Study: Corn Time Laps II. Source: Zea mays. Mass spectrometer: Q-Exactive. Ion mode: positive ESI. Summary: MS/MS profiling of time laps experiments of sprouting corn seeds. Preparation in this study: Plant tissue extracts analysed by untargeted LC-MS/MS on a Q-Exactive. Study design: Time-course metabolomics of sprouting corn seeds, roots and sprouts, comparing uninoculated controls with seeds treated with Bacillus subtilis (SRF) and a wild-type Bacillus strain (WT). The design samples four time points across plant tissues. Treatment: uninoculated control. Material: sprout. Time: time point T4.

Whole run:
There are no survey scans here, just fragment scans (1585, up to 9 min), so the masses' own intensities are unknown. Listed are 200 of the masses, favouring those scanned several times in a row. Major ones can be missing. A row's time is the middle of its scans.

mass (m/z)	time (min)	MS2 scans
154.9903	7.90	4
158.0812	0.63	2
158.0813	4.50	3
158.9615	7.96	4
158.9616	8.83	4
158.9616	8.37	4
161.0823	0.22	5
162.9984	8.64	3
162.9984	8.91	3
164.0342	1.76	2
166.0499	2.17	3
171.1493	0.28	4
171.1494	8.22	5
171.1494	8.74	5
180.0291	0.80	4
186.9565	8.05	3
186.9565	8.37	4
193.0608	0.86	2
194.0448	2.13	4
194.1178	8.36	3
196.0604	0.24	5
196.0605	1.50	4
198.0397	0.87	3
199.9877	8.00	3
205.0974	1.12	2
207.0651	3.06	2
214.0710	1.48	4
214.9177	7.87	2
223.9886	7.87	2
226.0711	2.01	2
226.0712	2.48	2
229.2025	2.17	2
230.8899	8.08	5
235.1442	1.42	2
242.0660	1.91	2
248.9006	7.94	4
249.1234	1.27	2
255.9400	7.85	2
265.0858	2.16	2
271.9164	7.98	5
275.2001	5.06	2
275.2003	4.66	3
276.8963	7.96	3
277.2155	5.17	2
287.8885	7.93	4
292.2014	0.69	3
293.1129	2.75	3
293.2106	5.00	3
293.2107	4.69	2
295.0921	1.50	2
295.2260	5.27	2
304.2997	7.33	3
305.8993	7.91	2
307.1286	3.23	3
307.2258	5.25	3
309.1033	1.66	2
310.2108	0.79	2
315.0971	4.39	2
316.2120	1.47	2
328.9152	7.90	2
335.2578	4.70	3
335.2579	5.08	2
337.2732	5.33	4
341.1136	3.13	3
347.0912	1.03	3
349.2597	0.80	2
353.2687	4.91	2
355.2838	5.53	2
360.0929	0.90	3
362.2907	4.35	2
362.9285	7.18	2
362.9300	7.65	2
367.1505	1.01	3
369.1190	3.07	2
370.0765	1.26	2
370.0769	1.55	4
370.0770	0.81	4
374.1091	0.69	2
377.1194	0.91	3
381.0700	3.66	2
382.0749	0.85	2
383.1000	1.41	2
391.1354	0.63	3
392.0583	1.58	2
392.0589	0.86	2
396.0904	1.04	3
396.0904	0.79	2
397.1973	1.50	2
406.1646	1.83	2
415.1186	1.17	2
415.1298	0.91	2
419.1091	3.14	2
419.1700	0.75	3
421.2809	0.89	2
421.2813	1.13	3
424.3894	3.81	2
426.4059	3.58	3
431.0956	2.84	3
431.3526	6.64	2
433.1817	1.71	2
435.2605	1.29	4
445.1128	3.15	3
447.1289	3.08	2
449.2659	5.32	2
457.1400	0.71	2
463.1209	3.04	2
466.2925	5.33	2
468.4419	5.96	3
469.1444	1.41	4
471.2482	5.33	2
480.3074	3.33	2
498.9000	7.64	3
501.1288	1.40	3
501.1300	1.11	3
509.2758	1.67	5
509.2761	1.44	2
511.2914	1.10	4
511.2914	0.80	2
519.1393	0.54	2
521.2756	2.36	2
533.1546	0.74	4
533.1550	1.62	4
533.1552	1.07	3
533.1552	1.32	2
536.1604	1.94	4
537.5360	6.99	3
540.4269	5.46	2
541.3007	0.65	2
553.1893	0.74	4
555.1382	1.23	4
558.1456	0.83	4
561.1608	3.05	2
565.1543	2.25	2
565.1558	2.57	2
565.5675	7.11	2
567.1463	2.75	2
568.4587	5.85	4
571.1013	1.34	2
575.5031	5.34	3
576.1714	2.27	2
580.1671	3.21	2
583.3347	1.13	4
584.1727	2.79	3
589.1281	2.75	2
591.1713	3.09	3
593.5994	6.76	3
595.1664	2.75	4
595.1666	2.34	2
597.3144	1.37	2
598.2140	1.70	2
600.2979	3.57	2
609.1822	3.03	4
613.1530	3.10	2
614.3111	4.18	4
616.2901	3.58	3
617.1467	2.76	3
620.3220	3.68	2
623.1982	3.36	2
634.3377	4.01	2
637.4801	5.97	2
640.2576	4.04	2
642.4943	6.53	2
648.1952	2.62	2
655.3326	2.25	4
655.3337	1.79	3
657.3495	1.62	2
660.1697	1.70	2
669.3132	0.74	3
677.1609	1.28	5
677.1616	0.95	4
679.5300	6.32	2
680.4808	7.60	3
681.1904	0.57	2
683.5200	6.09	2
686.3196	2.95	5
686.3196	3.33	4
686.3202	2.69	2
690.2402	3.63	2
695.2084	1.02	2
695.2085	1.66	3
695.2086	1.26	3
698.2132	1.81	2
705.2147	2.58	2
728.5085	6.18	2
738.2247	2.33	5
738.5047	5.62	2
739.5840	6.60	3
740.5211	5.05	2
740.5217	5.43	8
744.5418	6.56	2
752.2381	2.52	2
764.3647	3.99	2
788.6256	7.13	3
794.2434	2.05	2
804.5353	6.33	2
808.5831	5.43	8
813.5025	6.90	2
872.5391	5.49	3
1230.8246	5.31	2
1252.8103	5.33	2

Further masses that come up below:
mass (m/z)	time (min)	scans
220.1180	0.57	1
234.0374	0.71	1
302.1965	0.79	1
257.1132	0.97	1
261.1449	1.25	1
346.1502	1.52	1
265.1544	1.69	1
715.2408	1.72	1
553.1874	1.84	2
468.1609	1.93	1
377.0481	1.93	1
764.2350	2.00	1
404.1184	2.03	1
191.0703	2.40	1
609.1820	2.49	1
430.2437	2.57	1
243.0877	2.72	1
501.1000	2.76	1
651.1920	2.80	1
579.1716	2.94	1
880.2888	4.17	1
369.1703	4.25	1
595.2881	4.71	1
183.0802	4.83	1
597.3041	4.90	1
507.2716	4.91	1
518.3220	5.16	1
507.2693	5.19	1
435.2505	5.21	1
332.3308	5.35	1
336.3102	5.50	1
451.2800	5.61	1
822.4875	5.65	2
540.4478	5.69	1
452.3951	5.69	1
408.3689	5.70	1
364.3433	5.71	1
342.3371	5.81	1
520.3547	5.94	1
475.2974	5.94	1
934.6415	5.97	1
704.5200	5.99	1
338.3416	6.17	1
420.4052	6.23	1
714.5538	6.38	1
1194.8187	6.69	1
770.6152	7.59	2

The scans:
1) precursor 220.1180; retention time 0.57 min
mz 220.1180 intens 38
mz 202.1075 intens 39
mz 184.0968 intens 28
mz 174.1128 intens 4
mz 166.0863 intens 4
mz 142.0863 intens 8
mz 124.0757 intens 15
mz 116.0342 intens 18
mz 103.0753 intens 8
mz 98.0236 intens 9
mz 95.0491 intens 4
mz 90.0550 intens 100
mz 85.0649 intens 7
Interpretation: C9H17NO5, seen as [M+H]+. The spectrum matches pantothenic acid, C(=O)(O)CCNC(=O)C(O)C(C)(C)CO (MSI level 2). Class: Organooxygen compounds.
Fragment ions: 85.0649 C5H9O+ (C4H9NO4 lost); 90.0550 C3H8NO2+ (C6H10O3 lost); 95.0491 C6H7O+; 98.0236 C4H4NO2+; 103.0753 C5H11O2+ (C4H7NO3 lost); 116.0342 C4H6NO3+ (C5H12O2 lost); 124.0757 C7H10NO+; 142.0863 C7H12NO2+ (C2H6O3 lost); 166.0863 C9H12NO2+ (3 H2O lost); 174.1128 C8H16NO3+ (CH2O2 lost); 184.0968 C9H14NO3+ (2 H2O lost); 202.1075 C9H16NO4+ (H2O lost); 220.1180 C9H18NO5+ precursor

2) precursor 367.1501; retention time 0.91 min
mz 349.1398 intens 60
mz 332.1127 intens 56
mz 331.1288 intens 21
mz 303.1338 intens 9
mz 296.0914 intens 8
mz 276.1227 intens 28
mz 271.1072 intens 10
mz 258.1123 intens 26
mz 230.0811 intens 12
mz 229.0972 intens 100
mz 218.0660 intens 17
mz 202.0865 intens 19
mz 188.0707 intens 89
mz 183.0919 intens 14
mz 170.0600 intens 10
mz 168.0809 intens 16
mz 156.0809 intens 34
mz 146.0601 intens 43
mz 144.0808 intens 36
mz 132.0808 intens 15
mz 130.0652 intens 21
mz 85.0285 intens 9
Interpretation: Level 3: C17H22N2O7 | [M+H]+ | 1-beta-D-Glucopyranosyl-L-tryptophan or isomer | NC(Cc1cn(C2OC(CO)C(O)C(O)C2O)c2ccccc12)C(=O)O. (Nucleosides, nucleotides, and analogues / Nucleoside and nucleotide analogues).
Fragment ions: 85.0285 C4H5O2+; 130.0652 C9H8N+; 132.0808 C9H10N+; 144.0808 C10H10N+; 146.0601 C9H8NO+; 156.0809 C11H10N+; 168.0809 C12H10N+ (C5H13NO7 lost); 170.0600 C11H8NO+ (C6H15NO6 lost); 183.0919 C12H11N2+ (C5H12O7 lost); 188.0707 C11H10NO2+ (C6H13NO5 lost); 202.0865 C12H12NO2+ (C5H11NO5 lost); 218.0660 C8H12NO6+ (C9H11NO lost); 229.0972 C13H13N2O2+ (C4H10O5 lost); 230.0811 C13H12NO3+ (C4H11NO4 lost); 258.1123 C15H16NO3+ (C2H7NO4 lost); 276.1227 C15H18NO4+ (C2H5NO3 lost); 303.1338 C16H19N2O4+ (CH2O2 + H2O lost); 332.1127 C17H18NO6+ (H2O + NH3 lost)

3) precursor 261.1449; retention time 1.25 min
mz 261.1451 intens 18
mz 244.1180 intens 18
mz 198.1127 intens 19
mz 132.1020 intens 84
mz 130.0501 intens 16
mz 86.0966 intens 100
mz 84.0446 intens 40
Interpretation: [M+H]+ of gamma-Glutamylleucine (C11H20N2O5); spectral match. CC(C)CC(NC(=O)CCC(N)C(=O)O)C(=O)O Regioisomers cannot be ruled out by MS2. Class: Organic acids and derivatives / Carboxylic acids and derivatives.
Fragment ions: 84.0446 C4H6NO+ (C7H15NO4 lost); 86.0966 C5H12N+ (C6H9NO5 lost); 130.0501 C5H8NO3+ (C6H13NO2 lost); 132.1020 C6H14NO2+ (C5H7NO3 lost); 198.1127 C10H16NO3+ (CH5NO2 lost); 244.1180 C11H18NO5+ (NH3 lost); 261.1451 C11H21N2O5+ precursor

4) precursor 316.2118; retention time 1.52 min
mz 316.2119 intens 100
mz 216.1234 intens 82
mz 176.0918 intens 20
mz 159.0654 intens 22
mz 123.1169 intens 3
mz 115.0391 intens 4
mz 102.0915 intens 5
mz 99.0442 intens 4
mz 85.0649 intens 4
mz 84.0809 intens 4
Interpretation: Tentatively COC(=O)CCC(=O)OCCN1C(C)(C)CC(O)CC1(C)C (C16H29NO5, [M+H]+).
Fragment ions: 84.0809 C5H10N+; 85.0649 C5H9O+; 99.0442 C5H7O2+; 102.0915 C5H12NO+; 115.0391 C5H7O3+; 159.0654 C7H11O4+ (C9H19NO lost); 176.0918 C7H14NO4+ (C9H16O lost); 216.1234 C10H18NO4+ (C6H12O lost); 316.2119 C16H30NO5+ precursor
Possible structures for C16H29NO5 [M+H]+ (probability): COC(=O)CCC(=O)OCCN1C(C)(C)CC(O)CC1(C)C, p=66%; C=C(CC(=O)OC)OOCCN1C(C)(C)CC(O)CC1(C)C, p=6%; COC(=O)CCC(=O)OCCN1C(C)(C)CCC(O)C1(C)C, p=3%; none of these, p=25%

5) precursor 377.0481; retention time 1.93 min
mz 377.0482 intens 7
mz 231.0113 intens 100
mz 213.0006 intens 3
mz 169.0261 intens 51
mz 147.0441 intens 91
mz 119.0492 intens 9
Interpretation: Tentatively O=C(O)CC(O)(C(=O)O)C(OC(=O)C=Cc1ccc(O)cc1)C(=O)O (C15H14O10, [M+Na]+).
Fragment ions: 119.0492 C8H7O+; 147.0441 C9H7O2+; 169.0261 C9H6NaO2+; 231.0113 C6H8NaO8+ (C9H6O2 lost); 377.0482 C15H14NaO10+ precursor
Possible structures for C15H14O10 [M+Na]+ (probability): O=C(O)CC(O)(C(=O)O)C(OC(=O)C=Cc1ccc(O)cc1)C(=O)O, p=61%; none of these, p=39%

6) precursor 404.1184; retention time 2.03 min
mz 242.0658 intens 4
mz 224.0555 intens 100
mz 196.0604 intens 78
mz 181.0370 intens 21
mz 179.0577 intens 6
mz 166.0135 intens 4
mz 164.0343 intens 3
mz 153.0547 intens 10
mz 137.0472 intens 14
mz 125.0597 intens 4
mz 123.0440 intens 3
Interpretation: [M+H]+ of C16H21NO11; a weak lead is COc1ccc2c(c1OC)OC(OC1OC(CO)C(O)C(O)C1O)C(=O)N2O or something close to it. Class: Organooxygen compounds.
Fragment ions: 137.0472 C7H7NO2+•; 153.0547 C8H9O3+; 181.0370 C8H7NO4+•; 196.0604 C9H10NO4+; 224.0555 C10H10NO5+ (C6H12O6 lost)

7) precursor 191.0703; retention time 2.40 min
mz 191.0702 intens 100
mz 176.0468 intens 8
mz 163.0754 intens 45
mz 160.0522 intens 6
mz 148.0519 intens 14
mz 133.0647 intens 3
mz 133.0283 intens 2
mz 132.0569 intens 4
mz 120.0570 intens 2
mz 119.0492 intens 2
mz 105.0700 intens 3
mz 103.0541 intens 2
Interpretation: [M+H-H2O]+, C11H12O4, COc1ccc(C=CC(=O)O)cc1OC, 3,4-Dimethoxycinnamic acid [level 2] No standard was run, so an isomer is possible. (Phenylpropanoids and polyketides > Cinnamic acids and derivatives).
Fragment ions: 103.0541 C8H7+ (C3H4O3 lost); 105.0700 C8H9+ (C3H2O3 lost); 119.0492 C8H7O+ (C3H4O2 lost); 133.0283 C8H5O2+ (C3H6O lost); 133.0647 C9H9O+ (C2H2O2 lost); 148.0519 C9H8O2+•; 160.0522 C10H8O2+•; 163.0754 C10H11O2+ (CO lost); 176.0468 C10H8O3+•; 191.0702 C11H11O3+ precursor

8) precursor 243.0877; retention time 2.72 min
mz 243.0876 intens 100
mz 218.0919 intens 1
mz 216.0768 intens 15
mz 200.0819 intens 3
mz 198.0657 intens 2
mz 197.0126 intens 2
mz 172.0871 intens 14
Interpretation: lumichrome, Cc1cc2nc3[nH]c(=O)[nH]c(=O)c3nc2cc1C; C12H10N4O2, [M+H]+. No standard was run. Class: Pteridines and derivatives.
Fragment ions: 172.0871 C10H10N3+ (C2HNO2 lost); 198.0657 C11H8N3O+ (CH3NO lost); 200.0819 C11H10N3O+ (HNCO lost); 216.0768 C11H10N3O2+ (HCN lost); 243.0876 C12H11N4O2+ precursor
Possible structures for C12H10N4O2 [M+H]+ (probability): lumichrome, Cc1cc2nc3[nH]c(=O)[nH]c(=O)c3nc2cc1C, p=95%; none of these, p=5%

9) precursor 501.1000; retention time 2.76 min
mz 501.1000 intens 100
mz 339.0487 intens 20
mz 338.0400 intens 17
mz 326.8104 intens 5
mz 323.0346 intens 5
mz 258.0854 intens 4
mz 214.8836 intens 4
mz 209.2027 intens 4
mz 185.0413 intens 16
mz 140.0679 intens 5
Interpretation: [M+Na]+ of C22H22O12; a weak lead is Isorhamnetin-3-O-glucoside, COc1cc(-c2oc3cc(O)cc(O)c3c(=O)c2OC2OC(CO)C(O)C(O)C2O)ccc1O or something close to it. Class: Flavonoids.
Fragment ions: 185.0413 C6H10NaO5+; 258.0854 C13H15NaO4+•; 338.0400 C16H11NaO7+•; 339.0487 C16H12NaO7+ (C6H10O5 lost); 501.1000 C22H22NaO12+ precursor

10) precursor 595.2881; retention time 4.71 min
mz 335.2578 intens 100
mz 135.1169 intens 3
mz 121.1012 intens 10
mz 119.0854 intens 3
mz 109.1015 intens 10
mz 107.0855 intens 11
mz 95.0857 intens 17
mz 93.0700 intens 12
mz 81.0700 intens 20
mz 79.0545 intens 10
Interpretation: Likely the lipid LPI 18:3 (C27H47O12P, [M+H]+).
Fragment ions: 79.0545 C6H7+; 81.0700 C6H9+; 93.0700 C7H9+; 95.0857 C7H11+; 107.0855 C8H11+; 109.1015 C8H13+; 121.1012 C9H13+; 335.2578 C21H35O3+

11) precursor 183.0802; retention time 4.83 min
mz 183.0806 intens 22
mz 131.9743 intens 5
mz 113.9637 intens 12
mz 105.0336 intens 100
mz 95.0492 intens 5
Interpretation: Benzophenone, O=C(c1ccccc1)c1ccccc1; C13H10O, [M+H]+. No standard was run. Class: Benzene and substituted derivatives.
Fragment ions: 95.0492 C6H7O+ (C7H4 lost); 105.0336 C7H5O+ benzoyl; 183.0806 C13H11O+ precursor
Possible structures for C13H10O [M+H]+ (probability): Benzophenone, O=C(c1ccccc1)c1ccccc1, p=94%; none of these, p=6%

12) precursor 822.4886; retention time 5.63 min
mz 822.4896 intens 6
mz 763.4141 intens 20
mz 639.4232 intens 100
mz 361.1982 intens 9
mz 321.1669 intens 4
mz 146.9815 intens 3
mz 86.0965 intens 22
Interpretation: Tentatively the lipid PC 34:5;O3 (C42H74NO11P, [M+Na]+).
Fragment ions: 86.0965 C5H12N+; 321.1669 C16H26NaO5+; 763.4141 C39H65NaO11P+ (C3H9N lost); 822.4896 C42H74NNaO11P+ precursor

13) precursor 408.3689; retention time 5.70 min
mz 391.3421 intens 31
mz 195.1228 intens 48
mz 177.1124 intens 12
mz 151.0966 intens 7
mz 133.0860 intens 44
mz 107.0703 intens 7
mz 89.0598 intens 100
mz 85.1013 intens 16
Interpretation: [M+NH4]+ of C22H46O5; a weak lead is 2-[2-[2-(2-tetradecoxyethoxy)ethoxy]ethoxy]ethanol, CCCCCCCCCCCCCCOCCOCCOCCOCCO or something close to it. Class: Organooxygen compounds.
Fragment ions: 85.1013 C6H13+; 107.0703 C4H11O3+; 151.0966 C6H15O4+; 195.1228 C8H19O5+; 391.3421 C22H47O5+ (NH3 lost)

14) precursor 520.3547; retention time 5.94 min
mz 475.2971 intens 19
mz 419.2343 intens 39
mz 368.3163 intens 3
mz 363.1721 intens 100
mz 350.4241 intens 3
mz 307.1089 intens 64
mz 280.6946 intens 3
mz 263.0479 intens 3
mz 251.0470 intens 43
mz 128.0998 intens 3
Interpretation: Tentatively bis(2,4-ditert-butylphenyl) ethyl phosphate, CCOP(=O)(Oc1ccc(C(C)(C)C)cc1C(C)(C)C)Oc1ccc(C(C)(C)C)cc1C(C)(C)C (C30H47O4P, [M+NH4]+).
Fragment ions: 251.0470 C12H12O4P+; 307.1089 C16H20O4P+; 363.1721 C20H28O4P+ (C10H23N lost); 419.2343 C24H36O4P+ (C6H15N lost); 475.2971 C28H44O4P+ (C2H7N lost)
Possible structures for C30H47O4P [M+NH4]+ (probability): bis(2,4-ditert-butylphenyl) ethyl phosphate, CCOP(=O)(Oc1ccc(C(C)(C)C)cc1C(C)(C)C)Oc1ccc(C(C)(C)C)cc1C(C)(C)C, p=64%; none of these, p=36%

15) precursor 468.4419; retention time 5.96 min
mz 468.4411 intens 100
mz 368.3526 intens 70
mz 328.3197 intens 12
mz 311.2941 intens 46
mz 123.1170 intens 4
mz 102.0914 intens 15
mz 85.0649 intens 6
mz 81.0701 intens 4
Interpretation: [M+H]+ of C29H57NO3; probably CCCCCCCCCCCCCCCCCC(=O)OCCN1C(C)(C)CC(O)CC1(C)C or a near isomer. Class: Fatty Acyls.
Fragment ions: 81.0701 C6H9+; 85.0649 C5H9O+; 102.0914 C5H12NO+; 123.1170 C9H15+; 311.2941 C20H39O2+ (C9H19NO lost); 328.3197 C20H42NO2+ (C9H16O lost); 368.3526 C23H46NO2+ (C6H12O lost); 468.4411 C29H58NO3+ precursor

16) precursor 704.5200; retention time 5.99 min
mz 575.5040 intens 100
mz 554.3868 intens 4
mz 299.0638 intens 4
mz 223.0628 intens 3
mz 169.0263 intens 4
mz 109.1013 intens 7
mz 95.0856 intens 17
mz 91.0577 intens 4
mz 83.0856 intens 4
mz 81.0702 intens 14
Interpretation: [M+NH4]+ of C38H71O8P; a weak lead is CCCCCC=CCC=CCCCCCCCC(=O)OC(COC(=O)CCCCCCCCCCCCCCC)COP(=O)(O)OC or something close to it. Class: Glycerophospholipids.
Fragment ions: 81.0702 C6H9+; 95.0856 C7H11+; 109.1013 C8H13+; 169.0263 C4H10O5P+; 575.5040 C37H67O4+

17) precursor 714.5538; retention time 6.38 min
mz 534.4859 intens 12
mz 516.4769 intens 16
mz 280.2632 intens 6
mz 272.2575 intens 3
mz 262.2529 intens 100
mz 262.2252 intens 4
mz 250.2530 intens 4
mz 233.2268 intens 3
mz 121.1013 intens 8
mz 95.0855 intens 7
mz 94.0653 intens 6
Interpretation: Tentatively the lipid HexCer 34:2;O3 (C40H75NO9, [M+H]+).
Fragment ions: 94.0653 C6H8N+; 95.0855 C7H11+; 121.1013 C9H13+; 262.2529 C18H32N+; 280.2632 C18H34NO+; 516.4769 C34H62NO2+ (C6H14O7 lost); 534.4859 C34H64NO3+ (C6H12O6 lost)

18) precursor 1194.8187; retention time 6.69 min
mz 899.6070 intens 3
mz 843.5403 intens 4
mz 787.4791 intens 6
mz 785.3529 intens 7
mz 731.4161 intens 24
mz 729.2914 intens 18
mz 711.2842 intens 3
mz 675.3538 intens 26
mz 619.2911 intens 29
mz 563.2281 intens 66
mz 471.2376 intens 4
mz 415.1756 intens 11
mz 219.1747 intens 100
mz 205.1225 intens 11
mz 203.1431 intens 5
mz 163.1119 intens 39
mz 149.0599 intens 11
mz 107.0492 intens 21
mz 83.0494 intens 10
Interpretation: Likely Antioxidant 1010, CC(C)(C)c1cc(CCC(=O)OCC(COC(=O)CCc2cc(C(C)(C)C)c(O)c(C(C)(C)C)c2)(COC(=O)CCc2cc(C(C)(C)C)c(O)c(C(C)(C)C)c2)COC(=O)CCc2cc(C(C)(C)C)c(O)c(C(C)(C)C)c2)cc(C(C)(C)C)c1O (C73H108O12, [M+NH4]+).
Fragment ions: 83.0494 C5H7O+; 107.0492 C7H7O+ hydroxybenzyl; 149.0599 C9H9O2+; 163.1119 C11H15O+; 203.1431 C14H19O+; 205.1225 C13H17O2+; 219.1747 C15H23O+; 415.1756 C23H27O7+; 471.2376 C27H35O7+; 675.3538 C40H51O9+; 729.2914 C41H45O12+; 731.4161 C44H59O9+; 785.3529 C45H53O12+; 787.4791 C48H67O9+; 843.5403 C52H75O9+
Possible structures for C73H108O12 [M+NH4]+ (probability): Antioxidant 1010, CC(C)(C)c1cc(CCC(=O)OCC(COC(=O)CCc2cc(C(C)(C)C)c(O)c(C(C)(C)C)c2)(COC(=O)CCc2cc(C(C)(C)C)c(O)c(C(C)(C)C)c2)COC(=O)CCc2cc(C(C)(C)C)c(O)c(C(C)(C)C)c2)cc(C(C)(C)C)c1O, p=85%; none of these, p=15%

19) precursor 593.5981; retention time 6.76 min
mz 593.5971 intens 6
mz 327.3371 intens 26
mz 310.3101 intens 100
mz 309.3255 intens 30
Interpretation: [M+H]+ of C38H76N2O2; probably CCCCCCCCCCCCCCCCCC(=O)NCCNC(=O)CCCCCCCCCCCCCCCCC or a near isomer. Class: Fatty Acyls.
Fragment ions: 309.3255 C20H41N2+; 310.3101 C20H40NO+; 327.3371 C20H43N2O+; 593.5971 C38H77N2O2+ precursor

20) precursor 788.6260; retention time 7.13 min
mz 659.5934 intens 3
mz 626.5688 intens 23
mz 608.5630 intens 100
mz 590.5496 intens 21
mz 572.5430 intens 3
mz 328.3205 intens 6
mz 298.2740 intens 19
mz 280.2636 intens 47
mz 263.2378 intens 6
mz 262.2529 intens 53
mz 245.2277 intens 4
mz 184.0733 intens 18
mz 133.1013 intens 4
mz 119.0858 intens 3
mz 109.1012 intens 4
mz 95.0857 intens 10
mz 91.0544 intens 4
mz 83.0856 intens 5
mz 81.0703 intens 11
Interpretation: Tentatively the lipid HexCer 38:1;O4 (C44H85NO10, [M+H]+).
Fragment ions: 81.0703 C6H9+; 83.0856 C6H11+; 95.0857 C7H11+; 133.1013 C10H13+; 262.2529 C18H32N+; 263.2378 C18H31O+; 280.2636 C18H34NO+; 298.2740 C18H36NO2+; 328.3205 C20H42NO2+; 590.5496 C38H72NO3+ (C6H14O7 lost); 608.5630 C38H74NO4+ (C6H12O6 lost)

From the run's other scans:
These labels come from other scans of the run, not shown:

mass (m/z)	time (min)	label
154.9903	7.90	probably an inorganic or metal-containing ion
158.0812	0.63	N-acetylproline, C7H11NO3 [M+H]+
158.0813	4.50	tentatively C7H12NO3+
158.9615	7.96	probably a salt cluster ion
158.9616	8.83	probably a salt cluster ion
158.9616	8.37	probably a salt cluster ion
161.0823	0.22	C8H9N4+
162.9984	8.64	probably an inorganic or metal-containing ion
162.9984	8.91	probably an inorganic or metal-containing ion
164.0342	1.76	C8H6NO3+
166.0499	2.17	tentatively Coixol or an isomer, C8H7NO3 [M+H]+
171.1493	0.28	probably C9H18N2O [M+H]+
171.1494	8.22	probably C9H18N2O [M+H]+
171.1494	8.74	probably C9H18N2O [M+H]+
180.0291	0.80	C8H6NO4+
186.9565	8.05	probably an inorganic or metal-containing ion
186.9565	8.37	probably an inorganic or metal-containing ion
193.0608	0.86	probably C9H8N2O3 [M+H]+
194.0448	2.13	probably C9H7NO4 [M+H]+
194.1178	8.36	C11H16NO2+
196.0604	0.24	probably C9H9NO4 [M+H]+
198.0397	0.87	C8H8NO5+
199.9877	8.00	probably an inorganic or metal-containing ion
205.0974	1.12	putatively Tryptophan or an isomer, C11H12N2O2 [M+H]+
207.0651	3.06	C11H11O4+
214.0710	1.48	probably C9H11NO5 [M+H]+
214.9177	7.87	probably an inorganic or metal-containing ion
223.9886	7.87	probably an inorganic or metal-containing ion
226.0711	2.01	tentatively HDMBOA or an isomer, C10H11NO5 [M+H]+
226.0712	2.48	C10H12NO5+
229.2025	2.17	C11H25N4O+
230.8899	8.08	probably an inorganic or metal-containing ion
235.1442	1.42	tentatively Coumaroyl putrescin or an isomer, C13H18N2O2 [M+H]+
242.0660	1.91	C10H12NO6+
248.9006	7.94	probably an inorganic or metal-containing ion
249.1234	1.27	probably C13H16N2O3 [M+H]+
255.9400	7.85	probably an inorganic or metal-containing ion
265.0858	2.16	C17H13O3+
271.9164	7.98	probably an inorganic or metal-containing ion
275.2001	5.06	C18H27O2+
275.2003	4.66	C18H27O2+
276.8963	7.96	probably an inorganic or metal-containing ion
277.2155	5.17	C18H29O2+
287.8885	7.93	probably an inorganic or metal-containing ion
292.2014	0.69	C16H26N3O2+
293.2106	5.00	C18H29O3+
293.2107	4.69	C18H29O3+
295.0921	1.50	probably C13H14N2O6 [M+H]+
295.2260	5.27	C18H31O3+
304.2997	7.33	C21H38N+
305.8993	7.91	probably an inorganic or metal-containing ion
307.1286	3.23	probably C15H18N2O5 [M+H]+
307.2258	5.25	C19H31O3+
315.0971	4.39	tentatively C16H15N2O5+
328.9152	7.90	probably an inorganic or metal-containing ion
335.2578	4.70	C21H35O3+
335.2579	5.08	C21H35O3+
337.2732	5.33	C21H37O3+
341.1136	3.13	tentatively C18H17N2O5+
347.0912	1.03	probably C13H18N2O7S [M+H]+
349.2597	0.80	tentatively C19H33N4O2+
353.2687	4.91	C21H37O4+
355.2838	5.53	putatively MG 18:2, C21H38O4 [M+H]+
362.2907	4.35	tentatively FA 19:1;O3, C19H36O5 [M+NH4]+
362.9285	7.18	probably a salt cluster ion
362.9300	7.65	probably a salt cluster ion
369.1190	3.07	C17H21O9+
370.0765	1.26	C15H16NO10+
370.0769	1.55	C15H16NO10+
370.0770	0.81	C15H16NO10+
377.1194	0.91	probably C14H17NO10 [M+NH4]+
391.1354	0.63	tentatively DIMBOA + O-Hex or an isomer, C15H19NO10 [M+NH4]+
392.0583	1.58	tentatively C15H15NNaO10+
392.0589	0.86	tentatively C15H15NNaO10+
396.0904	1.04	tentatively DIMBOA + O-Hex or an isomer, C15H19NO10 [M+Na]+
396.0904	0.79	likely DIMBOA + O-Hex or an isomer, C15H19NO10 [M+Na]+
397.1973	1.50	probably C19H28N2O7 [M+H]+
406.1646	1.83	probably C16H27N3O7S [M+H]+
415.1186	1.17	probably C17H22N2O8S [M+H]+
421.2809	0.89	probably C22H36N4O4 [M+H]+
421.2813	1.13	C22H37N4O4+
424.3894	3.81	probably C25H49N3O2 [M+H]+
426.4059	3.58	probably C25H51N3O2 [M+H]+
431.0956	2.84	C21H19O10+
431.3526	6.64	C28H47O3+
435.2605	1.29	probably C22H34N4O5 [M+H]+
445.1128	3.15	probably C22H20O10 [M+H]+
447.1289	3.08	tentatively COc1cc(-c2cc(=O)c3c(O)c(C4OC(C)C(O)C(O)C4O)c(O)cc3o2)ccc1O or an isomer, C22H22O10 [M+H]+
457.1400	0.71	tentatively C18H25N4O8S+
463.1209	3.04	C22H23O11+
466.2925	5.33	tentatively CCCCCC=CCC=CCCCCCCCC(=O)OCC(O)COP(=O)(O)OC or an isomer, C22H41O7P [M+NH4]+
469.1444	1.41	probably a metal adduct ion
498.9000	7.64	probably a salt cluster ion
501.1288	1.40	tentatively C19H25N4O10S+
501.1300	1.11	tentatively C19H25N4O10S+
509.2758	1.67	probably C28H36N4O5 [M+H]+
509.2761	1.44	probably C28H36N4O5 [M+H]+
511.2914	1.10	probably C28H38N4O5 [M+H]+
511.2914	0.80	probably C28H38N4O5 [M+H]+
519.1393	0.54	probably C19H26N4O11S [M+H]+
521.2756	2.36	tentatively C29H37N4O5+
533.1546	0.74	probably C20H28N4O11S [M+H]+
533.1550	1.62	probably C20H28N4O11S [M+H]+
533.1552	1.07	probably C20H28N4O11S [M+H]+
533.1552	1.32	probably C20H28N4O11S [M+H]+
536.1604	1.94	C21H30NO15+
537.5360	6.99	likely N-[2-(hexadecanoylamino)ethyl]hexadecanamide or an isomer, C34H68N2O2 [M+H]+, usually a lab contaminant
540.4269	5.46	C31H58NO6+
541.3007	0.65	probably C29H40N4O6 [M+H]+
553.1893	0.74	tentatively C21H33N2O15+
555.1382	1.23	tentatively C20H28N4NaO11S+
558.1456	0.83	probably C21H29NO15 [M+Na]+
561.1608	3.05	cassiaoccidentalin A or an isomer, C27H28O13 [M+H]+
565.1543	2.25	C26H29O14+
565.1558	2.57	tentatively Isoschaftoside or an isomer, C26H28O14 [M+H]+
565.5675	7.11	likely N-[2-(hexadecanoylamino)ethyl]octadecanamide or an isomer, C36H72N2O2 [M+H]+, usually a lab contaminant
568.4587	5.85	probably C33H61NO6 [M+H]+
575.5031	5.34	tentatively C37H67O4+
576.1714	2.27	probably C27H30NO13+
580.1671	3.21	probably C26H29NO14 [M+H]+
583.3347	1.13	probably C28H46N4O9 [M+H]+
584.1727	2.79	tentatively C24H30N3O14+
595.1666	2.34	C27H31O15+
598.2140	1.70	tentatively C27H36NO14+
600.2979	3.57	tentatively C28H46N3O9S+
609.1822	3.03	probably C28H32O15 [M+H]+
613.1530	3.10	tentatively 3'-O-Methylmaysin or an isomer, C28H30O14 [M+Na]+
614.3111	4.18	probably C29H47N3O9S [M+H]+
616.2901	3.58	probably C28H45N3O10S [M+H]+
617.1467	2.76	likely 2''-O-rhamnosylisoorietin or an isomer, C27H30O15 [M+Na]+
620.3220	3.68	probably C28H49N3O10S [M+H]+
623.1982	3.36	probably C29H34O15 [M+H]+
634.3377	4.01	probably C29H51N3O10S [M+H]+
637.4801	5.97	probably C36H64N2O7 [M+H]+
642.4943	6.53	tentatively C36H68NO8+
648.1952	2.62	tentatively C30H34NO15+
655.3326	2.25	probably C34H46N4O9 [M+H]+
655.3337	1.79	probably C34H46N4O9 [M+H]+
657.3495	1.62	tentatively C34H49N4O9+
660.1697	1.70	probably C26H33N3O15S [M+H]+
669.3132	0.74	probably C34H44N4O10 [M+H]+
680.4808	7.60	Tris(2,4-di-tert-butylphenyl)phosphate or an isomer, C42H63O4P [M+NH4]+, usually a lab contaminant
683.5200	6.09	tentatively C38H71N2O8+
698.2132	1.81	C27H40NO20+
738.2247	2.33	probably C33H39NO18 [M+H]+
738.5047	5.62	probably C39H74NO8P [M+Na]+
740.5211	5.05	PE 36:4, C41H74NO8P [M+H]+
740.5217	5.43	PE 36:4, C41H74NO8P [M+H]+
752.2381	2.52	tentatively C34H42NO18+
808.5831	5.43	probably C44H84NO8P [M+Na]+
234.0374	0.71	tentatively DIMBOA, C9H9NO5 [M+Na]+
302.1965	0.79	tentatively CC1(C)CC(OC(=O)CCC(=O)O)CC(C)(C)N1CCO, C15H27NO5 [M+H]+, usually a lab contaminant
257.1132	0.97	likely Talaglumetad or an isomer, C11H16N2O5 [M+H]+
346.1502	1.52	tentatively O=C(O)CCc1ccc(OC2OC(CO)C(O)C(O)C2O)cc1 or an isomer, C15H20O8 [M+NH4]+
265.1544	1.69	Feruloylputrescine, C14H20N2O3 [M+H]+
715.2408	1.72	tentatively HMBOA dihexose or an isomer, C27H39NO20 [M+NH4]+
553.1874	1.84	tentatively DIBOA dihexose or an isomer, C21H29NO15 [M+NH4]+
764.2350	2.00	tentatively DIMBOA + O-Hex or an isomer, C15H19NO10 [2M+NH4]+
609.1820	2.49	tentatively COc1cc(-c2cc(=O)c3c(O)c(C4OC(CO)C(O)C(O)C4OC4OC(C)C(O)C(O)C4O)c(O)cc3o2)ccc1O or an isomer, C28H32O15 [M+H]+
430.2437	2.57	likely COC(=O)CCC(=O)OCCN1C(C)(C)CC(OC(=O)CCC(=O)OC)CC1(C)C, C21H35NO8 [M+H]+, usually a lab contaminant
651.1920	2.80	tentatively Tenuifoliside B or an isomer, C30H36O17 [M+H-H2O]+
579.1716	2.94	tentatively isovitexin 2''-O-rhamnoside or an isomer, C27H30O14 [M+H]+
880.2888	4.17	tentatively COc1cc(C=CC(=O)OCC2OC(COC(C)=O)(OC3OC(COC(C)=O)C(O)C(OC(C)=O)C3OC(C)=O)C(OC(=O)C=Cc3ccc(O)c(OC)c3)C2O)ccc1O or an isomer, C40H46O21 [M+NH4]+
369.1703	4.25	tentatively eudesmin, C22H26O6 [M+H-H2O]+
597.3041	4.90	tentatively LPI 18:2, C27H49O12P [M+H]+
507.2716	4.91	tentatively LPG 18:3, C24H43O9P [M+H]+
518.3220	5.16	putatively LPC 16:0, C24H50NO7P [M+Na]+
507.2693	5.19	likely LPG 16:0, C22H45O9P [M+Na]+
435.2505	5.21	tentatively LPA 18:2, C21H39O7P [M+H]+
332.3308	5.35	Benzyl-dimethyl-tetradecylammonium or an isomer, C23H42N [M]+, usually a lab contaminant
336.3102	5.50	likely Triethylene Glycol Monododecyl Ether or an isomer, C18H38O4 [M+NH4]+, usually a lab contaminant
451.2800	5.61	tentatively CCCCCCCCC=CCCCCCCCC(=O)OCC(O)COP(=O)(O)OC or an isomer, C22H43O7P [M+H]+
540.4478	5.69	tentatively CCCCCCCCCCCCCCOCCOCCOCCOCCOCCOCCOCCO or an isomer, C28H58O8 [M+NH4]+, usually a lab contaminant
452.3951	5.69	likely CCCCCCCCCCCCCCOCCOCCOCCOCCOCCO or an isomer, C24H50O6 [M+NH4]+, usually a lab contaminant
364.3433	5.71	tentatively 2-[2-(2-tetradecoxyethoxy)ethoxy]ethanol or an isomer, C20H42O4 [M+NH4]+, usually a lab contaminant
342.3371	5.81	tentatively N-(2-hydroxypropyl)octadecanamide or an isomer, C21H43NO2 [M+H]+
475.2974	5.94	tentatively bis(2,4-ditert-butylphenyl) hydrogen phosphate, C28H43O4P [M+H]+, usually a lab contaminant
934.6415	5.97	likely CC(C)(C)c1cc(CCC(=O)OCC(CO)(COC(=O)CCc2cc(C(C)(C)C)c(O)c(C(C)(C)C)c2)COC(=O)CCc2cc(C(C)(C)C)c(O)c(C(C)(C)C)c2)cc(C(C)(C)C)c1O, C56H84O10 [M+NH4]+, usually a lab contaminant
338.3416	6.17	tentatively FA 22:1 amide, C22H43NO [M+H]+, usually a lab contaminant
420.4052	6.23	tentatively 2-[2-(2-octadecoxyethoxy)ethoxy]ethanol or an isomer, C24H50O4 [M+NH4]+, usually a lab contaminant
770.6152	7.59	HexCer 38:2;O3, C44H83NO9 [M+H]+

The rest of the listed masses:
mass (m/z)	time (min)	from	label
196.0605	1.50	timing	probably [M+H-H2O]+ of the molecule that gives 214.0710 (C9H11NO5)
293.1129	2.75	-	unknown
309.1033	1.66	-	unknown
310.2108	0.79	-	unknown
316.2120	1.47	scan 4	tentatively COC(=O)CCC(=O)OCCN1C(C)(C)CC(O)CC1(C)C, C16H29NO5 [M+H]+, usually a lab contaminant
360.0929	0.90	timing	probably [M+H]+ of the molecule that gives 377.1194 (C14H17NO10)
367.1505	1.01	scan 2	tentatively 1-beta-D-Glucopyranosyl-L-tryptophan or an isomer, C17H22N2O7 [M+H]+
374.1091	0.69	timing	probably [M+H]+ of the molecule that gives 391.1354 (tentatively DIMBOA + O-Hex or an isomer)
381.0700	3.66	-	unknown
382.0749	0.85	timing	probably [M+Na]+ of the molecule that gives 377.1194 (C14H17NO10)
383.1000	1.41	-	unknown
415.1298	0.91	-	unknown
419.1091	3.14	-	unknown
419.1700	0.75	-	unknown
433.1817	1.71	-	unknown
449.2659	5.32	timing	probably [M+H]+ of the molecule that gives 466.2925 (tentatively CCCCCC=CCC=CCCCCCCCC(=O)OCC(O)COP(=O)(O)OC or an isomer)
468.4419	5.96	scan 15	likely CCCCCCCCCCCCCCCCCC(=O)OCCN1C(C)(C)CC(O)CC1(C)C or an isomer, C29H57NO3 [M+H]+, usually a lab contaminant
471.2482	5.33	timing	probably [M+Na]+ of the molecule that gives 466.2925 (tentatively CCCCCC=CCC=CCCCCCCCC(=O)OCC(O)COP(=O)(O)OC or an isomer)
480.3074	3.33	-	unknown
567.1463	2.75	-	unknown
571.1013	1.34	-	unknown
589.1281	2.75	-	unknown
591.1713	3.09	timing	probably [M+H]+ of the molecule that gives 613.1530 (tentatively 3'-O-Methylmaysin or an isomer)
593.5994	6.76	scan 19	likely CCCCCCCCCCCCCCCCCC(=O)NCCNC(=O)CCCCCCCCCCCCCCCCC or an isomer, C38H76N2O2 [M+H]+, usually a lab contaminant
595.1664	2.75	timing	probably [M+H]+ of the molecule that gives 617.1467 (likely 2''-O-rhamnosylisoorietin or an isomer)
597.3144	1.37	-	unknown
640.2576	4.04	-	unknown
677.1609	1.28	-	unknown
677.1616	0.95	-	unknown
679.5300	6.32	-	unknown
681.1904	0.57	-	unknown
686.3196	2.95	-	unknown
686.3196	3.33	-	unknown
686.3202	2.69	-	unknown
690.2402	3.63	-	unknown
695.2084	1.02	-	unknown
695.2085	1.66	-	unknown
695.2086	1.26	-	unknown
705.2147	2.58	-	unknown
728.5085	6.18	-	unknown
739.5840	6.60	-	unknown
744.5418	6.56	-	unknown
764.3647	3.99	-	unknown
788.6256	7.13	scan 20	tentatively HexCer 38:1;O4, C44H85NO10 [M+H]+
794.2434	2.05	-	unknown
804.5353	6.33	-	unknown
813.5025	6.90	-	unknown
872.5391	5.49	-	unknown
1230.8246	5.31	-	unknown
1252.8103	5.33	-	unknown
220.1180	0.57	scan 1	putatively pantothenic acid, C9H17NO5 [M+H]+
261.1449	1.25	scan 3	putatively gamma-Glutamylleucine or an isomer, C11H20N2O5 [M+H]+
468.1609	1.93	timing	probably [2M+NH4]+ of the molecule that gives 226.0711 (tentatively HDMBOA or an isomer)
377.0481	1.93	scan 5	tentatively O=C(O)CC(O)(C(=O)O)C(OC(=O)C=Cc1ccc(O)cc1)C(=O)O, C15H14O10 [M+Na]+
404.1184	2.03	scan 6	tentatively COc1ccc2c(c1OC)OC(OC1OC(CO)C(O)C(O)C1O)C(=O)N2O or an isomer, C16H21NO11 [M+H]+
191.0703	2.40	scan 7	putatively 3,4-Dimethoxycinnamic acid, C11H12O4 [M+H-H2O]+
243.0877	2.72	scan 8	lumichrome, C12H10N4O2 [M+H]+
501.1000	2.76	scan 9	tentatively Isorhamnetin-3-O-glucoside or an isomer, C22H22O12 [M+Na]+
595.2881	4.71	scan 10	likely LPI 18:3, C27H47O12P [M+H]+
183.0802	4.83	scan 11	Benzophenone, C13H10O [M+H]+, usually a lab contaminant
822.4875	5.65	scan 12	tentatively PC 34:5;O3, C42H74NO11P [M+Na]+
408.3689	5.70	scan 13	tentatively 2-[2-[2-(2-tetradecoxyethoxy)ethoxy]ethoxy]ethanol or an isomer, C22H46O5 [M+NH4]+, usually a lab contaminant
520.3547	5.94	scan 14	tentatively bis(2,4-ditert-butylphenyl) ethyl phosphate, C30H47O4P [M+NH4]+, usually a lab contaminant
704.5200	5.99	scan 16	tentatively CCCCCC=CCC=CCCCCCCCC(=O)OC(COC(=O)CCCCCCCCCCCCCCC)COP(=O)(O)OC or an isomer, C38H71O8P [M+NH4]+
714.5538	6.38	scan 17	tentatively HexCer 34:2;O3, C40H75NO9 [M+H]+
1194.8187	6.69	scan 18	likely Antioxidant 1010, C73H108O12 [M+NH4]+, usually a lab contaminant

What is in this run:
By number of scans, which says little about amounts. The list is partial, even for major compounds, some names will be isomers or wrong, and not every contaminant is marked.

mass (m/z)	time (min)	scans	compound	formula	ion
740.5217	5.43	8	PE 36:4	C41H74NO8P	[M+H]+
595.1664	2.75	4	likely 2''-O-rhamnosylisoorietin or an isomer	C27H30O15	probably [M+H]+
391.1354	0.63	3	tentatively DIMBOA + O-Hex or an isomer	C15H19NO10	[M+NH4]+
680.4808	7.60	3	Tris(2,4-di-tert-butylphenyl)phosphate or an isomer, usually a lab contaminant	C42H63O4P	[M+NH4]+
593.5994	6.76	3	likely CCCCCCCCCCCCCCCCCC(=O)NCCNC(=O)CCCCCCCCCCCCCCCCC or an isomer, usually a lab contaminant	C38H76N2O2	[M+H]+
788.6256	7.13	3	tentatively HexCer 38:1;O4	C44H85NO10	[M+H]+
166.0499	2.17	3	tentatively Coixol or an isomer	C8H7NO3	[M+H]+
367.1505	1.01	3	tentatively 1-beta-D-Glucopyranosyl-L-tryptophan or an isomer	C17H22N2O7	[M+H]+
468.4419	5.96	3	likely CCCCCCCCCCCCCCCCCC(=O)OCCN1C(C)(C)CC(O)CC1(C)C or an isomer, usually a lab contaminant	C29H57NO3	[M+H]+
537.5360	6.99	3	likely N-[2-(hexadecanoylamino)ethyl]hexadecanamide or an isomer, usually a lab contaminant	C34H68N2O2	[M+H]+
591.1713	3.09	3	tentatively 3'-O-Methylmaysin or an isomer	C28H30O14	probably [M+H]+
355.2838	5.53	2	putatively MG 18:2	C21H38O4	[M+H]+
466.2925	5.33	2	tentatively CCCCCC=CCC=CCCCCCCCC(=O)OCC(O)COP(=O)(O)OC or an isomer	C22H41O7P	[M+NH4]+
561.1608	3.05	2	cassiaoccidentalin A or an isomer	C27H28O13	[M+H]+
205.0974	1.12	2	putatively Tryptophan or an isomer	C11H12N2O2	[M+H]+
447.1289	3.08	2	tentatively COc1cc(-c2cc(=O)c3c(O)c(C4OC(C)C(O)C(O)C4O)c(O)cc3o2)ccc1O or an isomer	C22H22O10	[M+H]+
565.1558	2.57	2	tentatively Isoschaftoside or an isomer	C26H28O14	[M+H]+
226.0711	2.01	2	tentatively HDMBOA or an isomer	C10H11NO5	[M+H]+
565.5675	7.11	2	likely N-[2-(hexadecanoylamino)ethyl]octadecanamide or an isomer, usually a lab contaminant	C36H72N2O2	[M+H]+
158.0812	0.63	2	N-acetylproline	C7H11NO3	[M+H]+
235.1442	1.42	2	tentatively Coumaroyl putrescin or an isomer	C13H18N2O2	[M+H]+
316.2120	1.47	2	tentatively COC(=O)CCC(=O)OCCN1C(C)(C)CC(O)CC1(C)C, usually a lab contaminant	C16H29NO5	[M+H]+
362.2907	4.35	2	tentatively FA 19:1;O3	C19H36O5	[M+NH4]+
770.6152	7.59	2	HexCer 38:2;O3	C44H83NO9	[M+H]+
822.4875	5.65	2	tentatively PC 34:5;O3	C42H74NO11P	[M+Na]+
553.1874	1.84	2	tentatively DIBOA dihexose or an isomer	C21H29NO15	[M+NH4]+
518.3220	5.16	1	putatively LPC 16:0	C24H50NO7P	[M+Na]+
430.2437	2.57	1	likely COC(=O)CCC(=O)OCCN1C(C)(C)CC(OC(=O)CCC(=O)OC)CC1(C)C, usually a lab contaminant	C21H35NO8	[M+H]+
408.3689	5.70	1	tentatively 2-[2-[2-(2-tetradecoxyethoxy)ethoxy]ethoxy]ethanol or an isomer, usually a lab contaminant	C22H46O5	[M+NH4]+
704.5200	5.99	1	tentatively CCCCCC=CCC=CCCCCCCCC(=O)OC(COC(=O)CCCCCCCCCCCCCCC)COP(=O)(O)OC or an isomer	C38H71O8P	[M+NH4]+
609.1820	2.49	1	tentatively COc1cc(-c2cc(=O)c3c(O)c(C4OC(CO)C(O)C(O)C4OC4OC(C)C(O)C(O)C4O)c(O)cc3o2)ccc1O or an isomer	C28H32O15	[M+H]+
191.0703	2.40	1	putatively 3,4-Dimethoxycinnamic acid	C11H12O4	[M+H-H2O]+
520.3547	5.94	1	tentatively bis(2,4-ditert-butylphenyl) ethyl phosphate, usually a lab contaminant	C30H47O4P	[M+NH4]+
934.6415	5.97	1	likely CC(C)(C)c1cc(CCC(=O)OCC(CO)(COC(=O)CCc2cc(C(C)(C)C)c(O)c(C(C)(C)C)c2)COC(=O)CCc2cc(C(C)(C)C)c(O)c(C(C)(C)C)c2)cc(C(C)(C)C)c1O, usually a lab contaminant	C56H84O10	[M+NH4]+
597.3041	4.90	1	tentatively LPI 18:2	C27H49O12P	[M+H]+
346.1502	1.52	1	tentatively O=C(O)CCc1ccc(OC2OC(CO)C(O)C(O)C2O)cc1 or an isomer	C15H20O8	[M+NH4]+
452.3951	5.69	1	likely CCCCCCCCCCCCCCOCCOCCOCCOCCOCCO or an isomer, usually a lab contaminant	C24H50O6	[M+NH4]+
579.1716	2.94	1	tentatively isovitexin 2''-O-rhamnoside or an isomer	C27H30O14	[M+H]+
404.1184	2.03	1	tentatively COc1ccc2c(c1OC)OC(OC1OC(CO)C(O)C(O)C1O)C(=O)N2O or an isomer	C16H21NO11	[M+H]+
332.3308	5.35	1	Benzyl-dimethyl-tetradecylammonium or an isomer, usually a lab contaminant	C23H42N	[M]+
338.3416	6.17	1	tentatively FA 22:1 amide, usually a lab contaminant	C22H43NO	[M+H]+
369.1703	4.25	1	tentatively eudesmin	C22H26O6	[M+H-H2O]+
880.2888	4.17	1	tentatively COc1cc(C=CC(=O)OCC2OC(COC(C)=O)(OC3OC(COC(C)=O)C(O)C(OC(C)=O)C3OC(C)=O)C(OC(=O)C=Cc3ccc(O)c(OC)c3)C2O)ccc1O or an isomer	C40H46O21	[M+NH4]+
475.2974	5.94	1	tentatively bis(2,4-ditert-butylphenyl) hydrogen phosphate, usually a lab contaminant	C28H43O4P	[M+H]+
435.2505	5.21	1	tentatively LPA 18:2	C21H39O7P	[M+H]+
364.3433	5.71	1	tentatively 2-[2-(2-tetradecoxyethoxy)ethoxy]ethanol or an isomer, usually a lab contaminant	C20H42O4	[M+NH4]+
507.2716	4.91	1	tentatively LPG 18:3	C24H43O9P	[M+H]+
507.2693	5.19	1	likely LPG 16:0	C22H45O9P	[M+Na]+
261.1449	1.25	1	putatively gamma-Glutamylleucine or an isomer	C11H20N2O5	[M+H]+
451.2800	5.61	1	tentatively CCCCCCCCC=CCCCCCCCC(=O)OCC(O)COP(=O)(O)OC or an isomer	C22H43O7P	[M+H]+
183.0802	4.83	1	Benzophenone, usually a lab contaminant	C13H10O	[M+H]+
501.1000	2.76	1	tentatively Isorhamnetin-3-O-glucoside or an isomer	C22H22O12	[M+Na]+
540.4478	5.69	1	tentatively CCCCCCCCCCCCCCOCCOCCOCCOCCOCCOCCOCCO or an isomer, usually a lab contaminant	C28H58O8	[M+NH4]+
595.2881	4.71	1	likely LPI 18:3	C27H47O12P	[M+H]+
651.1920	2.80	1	tentatively Tenuifoliside B or an isomer	C30H36O17	[M+H-H2O]+
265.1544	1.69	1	Feruloylputrescine	C14H20N2O3	[M+H]+
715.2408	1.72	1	tentatively HMBOA dihexose or an isomer	C27H39NO20	[M+NH4]+
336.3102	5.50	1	likely Triethylene Glycol Monododecyl Ether or an isomer, usually a lab contaminant	C18H38O4	[M+NH4]+
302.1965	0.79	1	tentatively CC1(C)CC(OC(=O)CCC(=O)O)CC(C)(C)N1CCO, usually a lab contaminant	C15H27NO5	[M+H]+
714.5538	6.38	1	tentatively HexCer 34:2;O3	C40H75NO9	[M+H]+
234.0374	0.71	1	tentatively DIMBOA	C9H9NO5	[M+Na]+
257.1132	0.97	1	likely Talaglumetad or an isomer	C11H16N2O5	[M+H]+
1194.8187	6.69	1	likely Antioxidant 1010, usually a lab contaminant	C73H108O12	[M+NH4]+
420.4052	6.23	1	tentatively 2-[2-(2-octadecoxyethoxy)ethoxy]ethanol or an isomer, usually a lab contaminant	C24H50O4	[M+NH4]+
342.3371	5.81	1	tentatively N-(2-hydroxypropyl)octadecanamide or an isomer	C21H43NO2	[M+H]+
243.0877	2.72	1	lumichrome	C12H10N4O2	[M+H]+
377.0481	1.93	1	tentatively O=C(O)CC(O)(C(=O)O)C(OC(=O)C=Cc1ccc(O)cc1)C(=O)O	C15H14O10	[M+Na]+
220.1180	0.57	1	putatively pantothenic acid	C9H17NO5	[M+H]+